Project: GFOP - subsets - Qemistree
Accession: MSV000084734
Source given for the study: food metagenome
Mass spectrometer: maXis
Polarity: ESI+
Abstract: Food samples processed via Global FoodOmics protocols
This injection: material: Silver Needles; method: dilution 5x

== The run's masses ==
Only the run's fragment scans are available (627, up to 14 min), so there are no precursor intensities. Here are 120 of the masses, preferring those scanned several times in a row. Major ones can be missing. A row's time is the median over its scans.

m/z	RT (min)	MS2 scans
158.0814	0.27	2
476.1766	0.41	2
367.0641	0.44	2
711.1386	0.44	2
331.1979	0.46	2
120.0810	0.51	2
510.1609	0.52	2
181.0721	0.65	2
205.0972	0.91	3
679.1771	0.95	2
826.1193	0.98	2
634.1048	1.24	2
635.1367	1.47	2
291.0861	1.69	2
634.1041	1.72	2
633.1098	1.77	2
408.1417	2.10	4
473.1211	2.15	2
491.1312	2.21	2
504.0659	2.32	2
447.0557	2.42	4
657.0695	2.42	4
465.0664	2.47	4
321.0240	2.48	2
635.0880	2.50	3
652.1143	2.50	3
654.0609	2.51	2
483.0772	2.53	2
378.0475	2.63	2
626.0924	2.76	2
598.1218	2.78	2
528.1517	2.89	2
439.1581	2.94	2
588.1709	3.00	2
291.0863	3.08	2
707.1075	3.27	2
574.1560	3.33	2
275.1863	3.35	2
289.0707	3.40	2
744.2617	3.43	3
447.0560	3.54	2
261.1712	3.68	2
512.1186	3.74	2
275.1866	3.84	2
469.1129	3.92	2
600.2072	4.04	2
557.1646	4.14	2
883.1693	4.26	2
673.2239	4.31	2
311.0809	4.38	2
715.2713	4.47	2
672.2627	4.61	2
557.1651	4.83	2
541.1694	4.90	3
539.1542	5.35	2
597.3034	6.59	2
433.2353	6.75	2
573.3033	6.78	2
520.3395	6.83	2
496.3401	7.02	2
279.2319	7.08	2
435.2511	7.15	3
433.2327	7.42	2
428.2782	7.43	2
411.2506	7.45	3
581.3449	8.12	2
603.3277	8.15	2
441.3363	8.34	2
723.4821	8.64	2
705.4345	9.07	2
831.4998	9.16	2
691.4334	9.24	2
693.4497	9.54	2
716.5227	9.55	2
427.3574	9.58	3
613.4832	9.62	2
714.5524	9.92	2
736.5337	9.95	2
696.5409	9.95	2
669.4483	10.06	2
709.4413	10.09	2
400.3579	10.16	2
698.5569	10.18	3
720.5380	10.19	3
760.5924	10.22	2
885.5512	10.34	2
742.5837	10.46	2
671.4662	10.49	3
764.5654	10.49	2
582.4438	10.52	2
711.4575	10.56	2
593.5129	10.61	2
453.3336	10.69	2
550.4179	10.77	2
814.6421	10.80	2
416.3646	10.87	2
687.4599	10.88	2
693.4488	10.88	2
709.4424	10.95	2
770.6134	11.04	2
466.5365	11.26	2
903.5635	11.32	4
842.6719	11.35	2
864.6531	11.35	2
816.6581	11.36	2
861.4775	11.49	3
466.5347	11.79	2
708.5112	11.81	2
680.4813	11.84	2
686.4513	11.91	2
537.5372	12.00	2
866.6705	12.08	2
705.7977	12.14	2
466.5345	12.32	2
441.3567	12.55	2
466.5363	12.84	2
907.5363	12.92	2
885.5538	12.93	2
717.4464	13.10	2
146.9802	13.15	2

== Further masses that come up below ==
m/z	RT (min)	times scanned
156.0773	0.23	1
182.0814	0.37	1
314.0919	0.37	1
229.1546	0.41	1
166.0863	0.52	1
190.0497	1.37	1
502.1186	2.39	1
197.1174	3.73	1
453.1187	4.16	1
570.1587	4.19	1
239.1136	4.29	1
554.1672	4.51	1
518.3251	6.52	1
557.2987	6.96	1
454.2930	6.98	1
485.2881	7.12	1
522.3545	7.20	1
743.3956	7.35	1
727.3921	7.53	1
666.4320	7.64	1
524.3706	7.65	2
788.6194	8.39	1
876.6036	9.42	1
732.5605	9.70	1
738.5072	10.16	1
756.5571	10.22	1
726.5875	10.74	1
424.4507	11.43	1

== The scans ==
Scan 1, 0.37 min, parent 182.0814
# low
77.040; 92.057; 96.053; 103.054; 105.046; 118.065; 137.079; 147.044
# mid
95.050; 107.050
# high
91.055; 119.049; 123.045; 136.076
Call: [M+H]+ of Tyrosine (C9H11NO3); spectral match. NC(Cc1ccc(O)cc1)C(=O)O A positional isomer or stereoisomer could give the same spectrum. (Organic acids and derivatives / Carboxylic acids and derivatives).
Peaks:
  147.044 C9H7O2+
  136.076 C8H10NO+ tyrosine immonium
  123.045 C7H7O2+
  119.049 C8H7O+
  118.065 C8H8N+
  107.050 C7H7O+ hydroxybenzyl
  103.054 C8H7+
  95.050 C6H7O+ (*c1ccc(O)cc1)
  91.055 C7H7+ benzyl/tropylium

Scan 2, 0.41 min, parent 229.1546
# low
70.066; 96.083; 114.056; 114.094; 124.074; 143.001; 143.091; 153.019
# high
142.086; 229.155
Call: Tentatively Tmap, CC(C(=O)N1CCCC1C(=O)[O-])[N+](C)(C)C (C11H21N2O3, [M]+). (p = 0.67).
Peaks:
  229.155 precursor
  142.086 C7H12NO2+
  114.056 C5H8NO2+
  70.066 C4H8N+
Structure candidates, most likely first:
  Tmap, CC(C(=O)N1CCCC1C(=O)[O-])[N+](C)(C)C as [M]+: 0.67
  C[N+](C)(C)CCC(=O)N1CCCC1C(=O)O as [M]+ (in silico): 0.03
  not listed: 0.30

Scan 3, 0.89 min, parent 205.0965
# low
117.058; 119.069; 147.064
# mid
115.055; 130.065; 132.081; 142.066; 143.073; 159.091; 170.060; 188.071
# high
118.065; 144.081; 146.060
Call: Tryptophan, C11H12N2O2, [M+H]+, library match (level 2). SMILES NC(Cc1c[nH]c2ccccc12)C(=O)O A positional isomer or stereoisomer could give the same spectrum. Compound class: Organoheterocyclic compounds / Indoles and derivatives.
Peaks:
  188.071 C11H10NO2+
  170.060 C11H8NO+
  159.091 C10H11N2+ tryptophan immonium
  146.060 C9H8NO+
  144.081 C10H10N+
  143.073 C10H9N+•
  142.066 C10H8N+
  132.081 C9H10N+ (*Cc1c[nH]c2ccccc12)
  130.065 C9H8N+ indolylmethyl (quinolinium)
  118.065 C8H8N+ (*c1c[nH]c2ccccc12)
  117.058 C8H7N+•
  115.055 C9H7+

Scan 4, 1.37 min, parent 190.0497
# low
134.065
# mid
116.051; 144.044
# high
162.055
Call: Likely Kynurenic acid, O=C(O)c1cc(=O)c2ccccc2[nH]1 (C10H7NO3, [M+H]+). (p = 0.80). Class: Quinolines and derivatives.
Peaks:
  162.055 C9H8NO2+
  144.044 C9H6NO+
Structure candidates for C10H7NO3 [M+H]+, most likely first:
  Kynurenic acid, O=C(O)c1cc(=O)c2ccccc2[nH]1: 0.80
  8-hydroxy-2-quinolinecarboxylic acid, O=C(O)c1ccc2cccc(O)c2n1: 0.05
  not listed: 0.15

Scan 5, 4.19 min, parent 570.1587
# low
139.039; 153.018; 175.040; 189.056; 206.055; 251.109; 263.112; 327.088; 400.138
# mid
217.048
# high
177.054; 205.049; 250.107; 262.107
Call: Likely Purines V-VIII gallate, CCN1C(=O)CCC1c1c(O)cc(O)c2c1OC(c1cc(O)c(O)c(O)c1)C(OC(=O)c1cc(O)c(O)c(O)c1)C2 (C28H27NO12, [M+H]+). (p = 0.83). Class: Flavonoids.
Peaks:
  400.138 C21H22NO7+
  327.088 C18H15O6+
  262.107 C14H16NO4+
  250.107 C13H16NO4+
  205.049 C11H9O4+
  177.054 C10H9O3+
  175.040 C10H7O3+
  153.018 C7H5O4+ (*C(=O)c1cc(O)c(O)c(O)c1)
  139.039 C7H7O3+
Structure candidates for C28H27NO12 [M+H]+, most likely first:
  Purines V-VIII gallate, CCN1C(=O)CCC1c1c(O)cc(O)c2c1OC(c1cc(O)c(O)c(O)c1)C(OC(=O)c1cc(O)c(O)c(O)c1)C2: 0.83
  not listed: 0.17

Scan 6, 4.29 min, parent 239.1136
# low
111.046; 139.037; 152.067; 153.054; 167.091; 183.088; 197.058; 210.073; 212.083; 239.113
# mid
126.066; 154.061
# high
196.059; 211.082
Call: Tentatively 8-Ethoxycaffeine, CCOc1nc2c(c(=O)n(C)c(=O)n2C)n1C (C10H14N4O3, [M+H]+). (p = 0.69). Class: Imidazopyrimidines.
Peaks:
  239.113 precursor
  211.082 C8H11N4O3+
  196.059 C7H8N4O3+•
  154.061 C6H8N3O2+
  153.054 C8H9O3+
  139.037 C5H5N3O2+•
  126.066 C5H8N3O+
Structure candidates for C10H14N4O3 [M+H]+, most likely first:
  8-Ethoxycaffeine, CCOc1nc2c(c(=O)n(C)c(=O)n2C)n1C: 0.69
  not listed: 0.31

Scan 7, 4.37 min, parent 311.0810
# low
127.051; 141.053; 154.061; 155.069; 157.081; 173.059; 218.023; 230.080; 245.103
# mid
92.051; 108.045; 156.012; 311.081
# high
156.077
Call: Likely Sulfadimethoxine, COc1cc(NS(=O)(=O)c2ccc(N)cc2)nc(OC)n1 (C12H14N4O4S, [M+H]+). (p = 0.79). Class: Benzene and substituted derivatives.
Peaks:
  311.081 precursor
  245.103 C12H13N4O2+
  218.023 C6H8N3O4S+ (*S(=O)(=O)Nc1cc(OC)nc(OC)n1)
  156.077 C6H10N3O2+ (*Nc1cc(OC)nc(OC)n1)
  156.012 C6H6NO2S+ (*S(=O)(=O)c1ccc(N)cc1)
  154.061 C6H8N3O2+ (*Nc1cc(OC)nc(OC)n1)
  108.045 C6H6NO+
  92.051 C6H6N+ (*c1ccc(N)cc1)
Structure candidates for C12H14N4O4S [M+H]+, most likely first:
  Sulfadimethoxine, COc1cc(NS(=O)(=O)c2ccc(N)cc2)nc(OC)n1: 0.79
  sulphamoprine, COc1cc(OC)nc(NS(=O)(=O)c2ccc(N)cc2)n1: 0.09
  Sulfadoxine, COc1ncnc(NS(=O)(=O)c2ccc(N)cc2)c1OC: 0.05
  not listed: 0.07

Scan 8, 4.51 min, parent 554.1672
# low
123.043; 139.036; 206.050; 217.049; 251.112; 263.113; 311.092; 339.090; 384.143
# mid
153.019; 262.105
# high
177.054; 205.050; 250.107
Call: Purines I-IV gallate, CCN1C(=O)CCC1c1c(O)cc(O)c2c1OC(c1ccc(O)c(O)c1)C(OC(=O)c1cc(O)c(O)c(O)c1)C2 or a close isomer (C28H27NO11, [M+H]+). (p = 0.91). Class: Flavonoids.
Peaks:
  384.143 C21H22NO6+
  311.092 C18H15O5+
  263.113 C11H19O7+
  250.107 C13H16NO4+
  217.049 C12H9O4+
  205.050 C11H9O4+
  153.019 C7H5O4+
Structure candidates for C28H27NO11 [M+H]+, most likely first:
  Purines I-IV gallate, CCN1C(=O)CCC1c1c(O)cc(O)c2c1OC(c1ccc(O)c(O)c1)C(OC(=O)c1cc(O)c(O)c(O)c1)C2: 0.28
  not listed: 0.72

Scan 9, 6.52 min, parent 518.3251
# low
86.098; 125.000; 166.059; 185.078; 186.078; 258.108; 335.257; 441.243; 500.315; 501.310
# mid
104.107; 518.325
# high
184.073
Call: lysophosphatidylcholine; LPC 18:3; C26H48NO7P; [M+H]+.
Peaks:
  518.325 precursor
  184.073 C5H15NO4P+
  125.000 C2H6O4P+
  104.107 C5H14NO+

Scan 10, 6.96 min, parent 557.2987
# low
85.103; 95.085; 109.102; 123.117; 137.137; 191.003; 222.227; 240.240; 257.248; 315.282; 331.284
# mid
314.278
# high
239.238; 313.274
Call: A weak lead: SQMG 16:0, C25H48O11S, [M+H]+. (p = 0.66).
Peaks:
  331.284 C19H39O4+
  313.274 C19H37O3+
  257.248 C16H33O2+
  239.238 C16H31O+
  123.117 C9H15+
  109.102 C8H13+
  95.085 C7H11+

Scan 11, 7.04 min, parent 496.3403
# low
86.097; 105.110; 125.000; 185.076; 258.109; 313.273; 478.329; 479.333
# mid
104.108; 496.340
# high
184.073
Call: Fragments are those of a lysophosphatidylcholine. Mass fits LPC 16:0, C24H50NO7P, as [M+H]+.
Peaks:
  496.340 precursor
  313.273 C19H37O3+
  184.073 C5H15NO4P+
  125.000 C2H6O4P+
  104.108 C5H14NO+

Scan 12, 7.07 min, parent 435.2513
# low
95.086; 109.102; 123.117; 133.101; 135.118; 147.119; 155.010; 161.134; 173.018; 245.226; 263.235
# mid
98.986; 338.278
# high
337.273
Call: Likely the lipid LPA 18:2 (C21H39O7P, [M+H]+). A better scan would help confirm this. (p = 0.72).
Peaks:
  337.273 C21H37O3+
  245.226 C18H29+
  133.101 C10H13+
  123.117 C9H15+
  109.102 C8H13+
  95.086 C7H11+

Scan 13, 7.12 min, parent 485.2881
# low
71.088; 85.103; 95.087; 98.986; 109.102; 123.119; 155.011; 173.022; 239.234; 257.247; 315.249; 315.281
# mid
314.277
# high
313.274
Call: C22H45O9P, seen as [M+H]+: LPG 16:0. Branching and the place of the chain on the backbone are not determined. Compound class: lysophosphatidylglycerol.
Peaks:
  313.274 C19H37O3+
  173.022 C3H10O6P+
  155.011 C3H8O5P+
  109.102 C8H13+

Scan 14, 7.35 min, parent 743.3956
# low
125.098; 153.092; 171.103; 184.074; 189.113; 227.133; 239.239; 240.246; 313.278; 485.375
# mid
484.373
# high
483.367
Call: A weak lead: PI 25:1;O2, C34H63O15P, [M+H]+. (p = 0.67).
Peaks:
  483.367 C28H51O6+
  189.113 C9H17O4+
  171.103 C9H15O3+
  153.092 C9H13O2+

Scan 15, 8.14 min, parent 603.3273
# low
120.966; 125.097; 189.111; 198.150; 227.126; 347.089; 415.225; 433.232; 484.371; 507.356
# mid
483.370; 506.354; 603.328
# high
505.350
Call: A weak lead: PA 25:1;O2, C28H53O10P, [M+Na]+. This ion alone may not settle the call. (p = 0.91).
Peaks:
  603.328 precursor
  505.350 C28H50NaO6+
  433.232 C19H39NaO7P+
  415.225 C21H36O6P+
  227.126 C10H20NaO4+
  125.097 C8H13O+

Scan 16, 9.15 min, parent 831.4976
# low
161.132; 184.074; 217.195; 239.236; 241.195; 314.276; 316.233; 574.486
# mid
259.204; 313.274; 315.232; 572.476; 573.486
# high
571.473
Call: A weak lead: PI 34:4, C43H75O13P, [M+H]+. (p = 0.51).
Peaks:
  573.486 C37H65O4+
  571.473 C37H63O4+
  315.232 C21H31O2+
  313.274 C19H37O3+
  241.195 C18H25+
  217.195 C16H25+

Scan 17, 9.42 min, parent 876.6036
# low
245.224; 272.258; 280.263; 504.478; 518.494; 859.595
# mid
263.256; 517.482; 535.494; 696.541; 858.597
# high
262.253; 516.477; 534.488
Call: A weak lead: Hex2Cer 34:2;O3, C46H85NO14, [M+H]+. (p = 0.68).
Peaks:
  858.597 C46H84NO13+
  696.541 C40H74NO8+
  534.488 C34H64NO3+
  518.494 C34H64NO2+
  516.477 C34H62NO2+
  504.478 C33H62NO2+
  280.263 C18H34NO+
  272.258 C16H34NO2+
  262.253 C18H32N+

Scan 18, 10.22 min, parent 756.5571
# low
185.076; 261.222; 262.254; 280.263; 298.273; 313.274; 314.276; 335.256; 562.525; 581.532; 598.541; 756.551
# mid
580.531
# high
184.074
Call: phosphatidylcholine; PC 34:3; C42H78NO8P; [M+H]+.
Peaks:
  756.551 precursor
  598.541 C36H72NO5+
  580.531 C36H70NO4+
  313.274 C19H37O3+
  280.263 C18H34NO+
  262.254 C18H32N+
  184.074 C5H15NO4P+

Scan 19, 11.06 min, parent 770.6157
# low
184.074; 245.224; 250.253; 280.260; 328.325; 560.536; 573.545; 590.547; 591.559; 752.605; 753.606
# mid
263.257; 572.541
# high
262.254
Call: Lipid HexCer 38:2;O3 (C44H83NO9, [M+H]+); chains and positions are not fixed. (p = 0.99).
Peaks:
  752.605 C44H82NO8+
  572.541 C38H70NO2+
  262.254 C18H32N+
  250.253 C17H32N+

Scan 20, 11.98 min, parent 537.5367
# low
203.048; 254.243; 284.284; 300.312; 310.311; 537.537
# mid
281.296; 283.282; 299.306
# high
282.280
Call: [M+H]+ of C34H68N2O2; a weak lead is N-[2-(hexadecanoylamino)ethyl]hexadecanamide, CCCCCCCCCCCCCCCC(=O)NCCNC(=O)CCCCCCCCCCCCCCC or something close to it. (p = 0.68). Class: Fatty Acyls.
Peaks:
  537.537 precursor
  299.306 C18H39N2O+
  282.280 C18H36NO+
  281.296 C18H37N2+

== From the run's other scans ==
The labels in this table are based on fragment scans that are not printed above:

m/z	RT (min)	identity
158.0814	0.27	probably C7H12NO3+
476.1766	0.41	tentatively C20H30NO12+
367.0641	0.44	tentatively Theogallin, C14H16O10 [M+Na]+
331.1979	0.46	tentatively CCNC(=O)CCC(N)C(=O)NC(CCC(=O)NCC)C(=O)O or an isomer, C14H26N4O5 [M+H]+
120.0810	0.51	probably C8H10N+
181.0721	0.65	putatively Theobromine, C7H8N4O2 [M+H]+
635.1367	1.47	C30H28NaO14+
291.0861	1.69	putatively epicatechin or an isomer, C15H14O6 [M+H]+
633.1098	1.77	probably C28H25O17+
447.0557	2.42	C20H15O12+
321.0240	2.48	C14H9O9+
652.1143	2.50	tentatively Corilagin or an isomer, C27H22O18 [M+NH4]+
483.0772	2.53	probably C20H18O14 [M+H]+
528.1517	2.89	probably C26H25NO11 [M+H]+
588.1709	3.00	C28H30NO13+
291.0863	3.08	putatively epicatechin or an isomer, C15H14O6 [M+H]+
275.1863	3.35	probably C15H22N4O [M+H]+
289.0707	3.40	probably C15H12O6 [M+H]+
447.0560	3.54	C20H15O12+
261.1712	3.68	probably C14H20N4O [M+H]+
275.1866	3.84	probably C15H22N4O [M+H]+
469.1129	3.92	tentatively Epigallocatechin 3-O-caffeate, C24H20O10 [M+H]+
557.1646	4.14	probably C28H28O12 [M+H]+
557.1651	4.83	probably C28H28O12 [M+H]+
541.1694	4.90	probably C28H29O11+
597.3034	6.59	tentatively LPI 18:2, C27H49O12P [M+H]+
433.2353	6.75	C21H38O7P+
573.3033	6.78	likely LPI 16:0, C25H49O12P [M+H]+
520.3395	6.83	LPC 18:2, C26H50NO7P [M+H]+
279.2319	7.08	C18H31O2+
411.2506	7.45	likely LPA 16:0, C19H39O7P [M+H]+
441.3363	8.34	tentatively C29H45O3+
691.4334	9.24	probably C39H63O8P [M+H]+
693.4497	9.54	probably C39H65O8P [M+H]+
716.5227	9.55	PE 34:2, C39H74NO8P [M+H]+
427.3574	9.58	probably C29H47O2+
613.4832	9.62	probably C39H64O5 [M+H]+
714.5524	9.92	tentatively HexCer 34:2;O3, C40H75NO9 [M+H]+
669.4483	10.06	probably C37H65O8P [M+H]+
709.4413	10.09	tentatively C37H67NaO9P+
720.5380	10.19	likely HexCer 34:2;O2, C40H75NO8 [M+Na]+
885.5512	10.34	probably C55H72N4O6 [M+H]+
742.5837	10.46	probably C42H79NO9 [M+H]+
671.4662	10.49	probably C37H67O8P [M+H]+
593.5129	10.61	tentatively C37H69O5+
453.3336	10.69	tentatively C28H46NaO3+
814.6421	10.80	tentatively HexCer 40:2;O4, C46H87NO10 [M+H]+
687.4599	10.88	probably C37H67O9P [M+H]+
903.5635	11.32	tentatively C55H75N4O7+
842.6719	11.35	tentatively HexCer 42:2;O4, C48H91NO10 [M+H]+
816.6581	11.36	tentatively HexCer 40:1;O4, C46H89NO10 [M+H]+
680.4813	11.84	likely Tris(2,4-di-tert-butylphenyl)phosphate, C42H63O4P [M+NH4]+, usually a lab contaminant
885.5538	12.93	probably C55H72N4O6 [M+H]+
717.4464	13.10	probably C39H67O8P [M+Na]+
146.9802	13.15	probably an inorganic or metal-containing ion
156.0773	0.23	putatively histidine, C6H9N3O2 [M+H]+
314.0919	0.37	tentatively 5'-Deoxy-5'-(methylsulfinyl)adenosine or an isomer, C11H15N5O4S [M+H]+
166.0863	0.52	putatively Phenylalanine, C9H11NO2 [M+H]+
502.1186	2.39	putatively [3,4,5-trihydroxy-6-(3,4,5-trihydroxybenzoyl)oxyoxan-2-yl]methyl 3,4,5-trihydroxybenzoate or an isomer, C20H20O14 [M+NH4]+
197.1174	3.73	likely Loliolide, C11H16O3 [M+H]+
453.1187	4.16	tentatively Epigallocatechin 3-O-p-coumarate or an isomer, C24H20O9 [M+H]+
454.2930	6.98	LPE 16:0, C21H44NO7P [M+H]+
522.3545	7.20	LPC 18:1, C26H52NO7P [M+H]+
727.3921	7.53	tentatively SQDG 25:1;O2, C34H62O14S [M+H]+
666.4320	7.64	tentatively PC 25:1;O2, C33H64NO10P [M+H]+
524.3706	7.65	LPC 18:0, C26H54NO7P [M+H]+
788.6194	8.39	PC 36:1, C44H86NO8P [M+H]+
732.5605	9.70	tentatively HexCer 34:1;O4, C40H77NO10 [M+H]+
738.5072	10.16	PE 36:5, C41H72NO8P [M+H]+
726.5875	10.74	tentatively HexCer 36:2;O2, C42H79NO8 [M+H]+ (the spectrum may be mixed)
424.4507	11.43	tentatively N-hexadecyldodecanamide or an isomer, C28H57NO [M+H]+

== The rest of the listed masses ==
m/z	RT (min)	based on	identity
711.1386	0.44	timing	probably [2M+Na]+ of the molecule that gives 367.0641 (tentatively Theogallin)
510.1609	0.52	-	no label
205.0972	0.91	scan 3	putatively Tryptophan, C11H12N2O2 [M+H]+
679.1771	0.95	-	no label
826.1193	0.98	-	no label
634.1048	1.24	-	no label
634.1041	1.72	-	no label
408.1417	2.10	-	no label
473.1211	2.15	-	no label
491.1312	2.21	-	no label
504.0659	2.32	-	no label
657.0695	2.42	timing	probably [M+Na]+ of the molecule that gives 652.1143 (tentatively Corilagin or an isomer)
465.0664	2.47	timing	probably [M+H-H2O]+ of the molecule that gives 483.0772 (C20H18O14)
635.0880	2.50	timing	probably [M+H]+ of the molecule that gives 652.1143 (tentatively Corilagin or an isomer)
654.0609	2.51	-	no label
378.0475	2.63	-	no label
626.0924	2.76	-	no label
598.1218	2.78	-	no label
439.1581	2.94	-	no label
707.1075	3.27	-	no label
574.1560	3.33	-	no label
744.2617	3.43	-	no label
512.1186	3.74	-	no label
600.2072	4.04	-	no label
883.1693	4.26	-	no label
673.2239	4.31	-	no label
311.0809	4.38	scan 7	likely Sulfadimethoxine, C12H14N4O4S [M+H]+, often an added standard
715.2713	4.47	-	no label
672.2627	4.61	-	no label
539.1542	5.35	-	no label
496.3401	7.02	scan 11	LPC 16:0, C24H50NO7P [M+H]+
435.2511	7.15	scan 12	likely LPA 18:2, C21H39O7P [M+H]+
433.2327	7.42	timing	probably [M+Na]+ of the molecule that gives 411.2506 (likely LPA 16:0)
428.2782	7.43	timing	probably [M+NH4]+ of the molecule that gives 411.2506 (likely LPA 16:0)
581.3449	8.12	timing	probably [M+H]+ of the molecule that gives 603.3277 (tentatively PA 25:1;O2)
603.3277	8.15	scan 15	tentatively PA 25:1;O2, C28H53O10P [M+Na]+
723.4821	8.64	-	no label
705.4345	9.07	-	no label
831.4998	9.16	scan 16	tentatively PI 34:4, C43H75O13P [M+H]+
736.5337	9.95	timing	probably [M+Na]+ of the molecule that gives 714.5524 (tentatively HexCer 34:2;O3)
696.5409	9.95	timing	probably [M+H-H2O]+ of the molecule that gives 714.5524 (tentatively HexCer 34:2;O3)
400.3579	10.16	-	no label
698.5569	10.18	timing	probably [M+H]+ of the molecule that gives 720.5380 (likely HexCer 34:2;O2)
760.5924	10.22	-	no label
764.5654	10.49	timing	probably [M+Na]+ of the molecule that gives 742.5837 (C42H79NO9)
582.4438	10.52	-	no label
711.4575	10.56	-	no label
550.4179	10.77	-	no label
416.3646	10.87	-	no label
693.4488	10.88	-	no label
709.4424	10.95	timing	probably [M+Na]+ of the molecule that gives 687.4599 (C37H67O9P)
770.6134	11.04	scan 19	HexCer 38:2;O3, C44H83NO9 [M+H]+
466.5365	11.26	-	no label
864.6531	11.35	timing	probably [M+Na]+ of the molecule that gives 842.6719 (tentatively HexCer 42:2;O4)
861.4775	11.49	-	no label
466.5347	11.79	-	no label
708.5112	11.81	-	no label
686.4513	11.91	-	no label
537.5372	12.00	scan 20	tentatively N-[2-(hexadecanoylamino)ethyl]hexadecanamide or an isomer, C34H68N2O2 [M+H]+, usually a lab contaminant
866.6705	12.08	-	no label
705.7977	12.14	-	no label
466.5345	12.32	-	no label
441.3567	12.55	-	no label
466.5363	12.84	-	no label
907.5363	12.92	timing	probably [M+Na]+ of the molecule that gives 885.5538 (C55H72N4O6)
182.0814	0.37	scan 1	putatively Tyrosine, C9H11NO3 [M+H]+
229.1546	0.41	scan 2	tentatively Tmap, C11H21N2O3 [M]+
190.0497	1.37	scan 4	likely Kynurenic acid, C10H7NO3 [M+H]+
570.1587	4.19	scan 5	likely Purines V-VIII gallate, C28H27NO12 [M+H]+
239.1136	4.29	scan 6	tentatively 8-Ethoxycaffeine, C10H14N4O3 [M+H]+
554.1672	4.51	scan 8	Purines I-IV gallate or an isomer, C28H27NO11 [M+H]+
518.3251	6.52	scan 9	LPC 18:3, C26H48NO7P [M+H]+
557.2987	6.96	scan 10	tentatively SQMG 16:0, C25H48O11S [M+H]+
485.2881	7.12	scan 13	putatively LPG 16:0, C22H45O9P [M+H]+
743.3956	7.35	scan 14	tentatively PI 25:1;O2, C34H63O15P [M+H]+
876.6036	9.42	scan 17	tentatively Hex2Cer 34:2;O3, C46H85NO14 [M+H]+
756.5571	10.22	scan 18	PC 34:3, C42H78NO8P [M+H]+

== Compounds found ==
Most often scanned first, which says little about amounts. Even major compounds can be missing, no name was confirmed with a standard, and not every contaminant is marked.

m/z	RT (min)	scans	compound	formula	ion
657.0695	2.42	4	tentatively Corilagin or an isomer	C27H22O18	probably [M+Na]+
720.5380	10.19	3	likely HexCer 34:2;O2	C40H75NO8	[M+Na]+
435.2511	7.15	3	likely LPA 18:2	C21H39O7P	[M+H]+
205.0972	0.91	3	putatively Tryptophan	C11H12N2O2	[M+H]+
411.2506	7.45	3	likely LPA 16:0	C19H39O7P	[M+H]+
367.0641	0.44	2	tentatively Theogallin	C14H16O10	[M+Na]+
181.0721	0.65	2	putatively Theobromine	C7H8N4O2	[M+H]+
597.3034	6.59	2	tentatively LPI 18:2	C27H49O12P	[M+H]+
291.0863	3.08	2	putatively epicatechin or an isomer	C15H14O6	[M+H]+
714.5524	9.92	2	tentatively HexCer 34:2;O3	C40H75NO9	[M+H]+
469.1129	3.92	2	tentatively Epigallocatechin 3-O-caffeate	C24H20O10	[M+H]+
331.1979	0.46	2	tentatively CCNC(=O)CCC(N)C(=O)NC(CCC(=O)NCC)C(=O)O or an isomer	C14H26N4O5	[M+H]+
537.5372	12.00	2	tentatively N-[2-(hexadecanoylamino)ethyl]hexadecanamide or an isomer, usually a lab contaminant	C34H68N2O2	[M+H]+
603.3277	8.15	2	tentatively PA 25:1;O2	C28H53O10P	[M+Na]+
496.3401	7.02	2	LPC 16:0	C24H50NO7P	[M+H]+
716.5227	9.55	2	PE 34:2	C39H74NO8P	[M+H]+
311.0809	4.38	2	likely Sulfadimethoxine, often an added standard	C12H14N4O4S	[M+H]+
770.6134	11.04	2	HexCer 38:2;O3	C44H83NO9	[M+H]+
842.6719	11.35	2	tentatively HexCer 42:2;O4	C48H91NO10	[M+H]+
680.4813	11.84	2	likely Tris(2,4-di-tert-butylphenyl)phosphate, usually a lab contaminant	C42H63O4P	[M+NH4]+
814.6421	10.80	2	tentatively HexCer 40:2;O4	C46H87NO10	[M+H]+
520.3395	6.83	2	LPC 18:2	C26H50NO7P	[M+H]+
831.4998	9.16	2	tentatively PI 34:4	C43H75O13P	[M+H]+
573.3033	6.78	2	likely LPI 16:0	C25H49O12P	[M+H]+
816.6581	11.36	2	tentatively HexCer 40:1;O4	C46H89NO10	[M+H]+
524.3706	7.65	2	LPC 18:0	C26H54NO7P	[M+H]+
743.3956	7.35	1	tentatively PI 25:1;O2	C34H63O15P	[M+H]+
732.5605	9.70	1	tentatively HexCer 34:1;O4	C40H77NO10	[M+H]+
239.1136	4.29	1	tentatively 8-Ethoxycaffeine	C10H14N4O3	[M+H]+
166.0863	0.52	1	putatively Phenylalanine	C9H11NO2	[M+H]+
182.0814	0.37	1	putatively Tyrosine	C9H11NO3	[M+H]+
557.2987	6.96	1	tentatively SQMG 16:0	C25H48O11S	[M+H]+
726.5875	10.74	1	tentatively HexCer 36:2;O2 (the spectrum may be mixed)	C42H79NO8	[M+H]+
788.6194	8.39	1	PC 36:1	C44H86NO8P	[M+H]+
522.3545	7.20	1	LPC 18:1	C26H52NO7P	[M+H]+
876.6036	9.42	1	tentatively Hex2Cer 34:2;O3	C46H85NO14	[M+H]+
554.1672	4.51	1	Purines I-IV gallate or an isomer	C28H27NO11	[M+H]+
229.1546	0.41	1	tentatively Tmap	C11H21N2O3	[M]+
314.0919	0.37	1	tentatively 5'-Deoxy-5'-(methylsulfinyl)adenosine or an isomer	C11H15N5O4S	[M+H]+
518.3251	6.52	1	LPC 18:3	C26H48NO7P	[M+H]+
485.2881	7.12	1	putatively LPG 16:0	C22H45O9P	[M+H]+
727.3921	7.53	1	tentatively SQDG 25:1;O2	C34H62O14S	[M+H]+
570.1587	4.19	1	likely Purines V-VIII gallate	C28H27NO12	[M+H]+
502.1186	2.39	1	putatively [3,4,5-trihydroxy-6-(3,4,5-trihydroxybenzoyl)oxyoxan-2-yl]methyl 3,4,5-trihydroxybenzoate or an isomer	C20H20O14	[M+NH4]+
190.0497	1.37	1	likely Kynurenic acid	C10H7NO3	[M+H]+
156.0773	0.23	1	putatively histidine	C6H9N3O2	[M+H]+
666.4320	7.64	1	tentatively PC 25:1;O2	C33H64NO10P	[M+H]+
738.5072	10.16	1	PE 36:5	C41H72NO8P	[M+H]+
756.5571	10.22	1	PC 34:3	C42H78NO8P	[M+H]+
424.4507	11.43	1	tentatively N-hexadecyldodecanamide or an isomer	C28H57NO	[M+H]+
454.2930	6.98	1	LPE 16:0	C21H44NO7P	[M+H]+
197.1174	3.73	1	likely Loliolide	C11H16O3	[M+H]+
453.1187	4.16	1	tentatively Epigallocatechin 3-O-p-coumarate or an isomer	C24H20O9	[M+H]+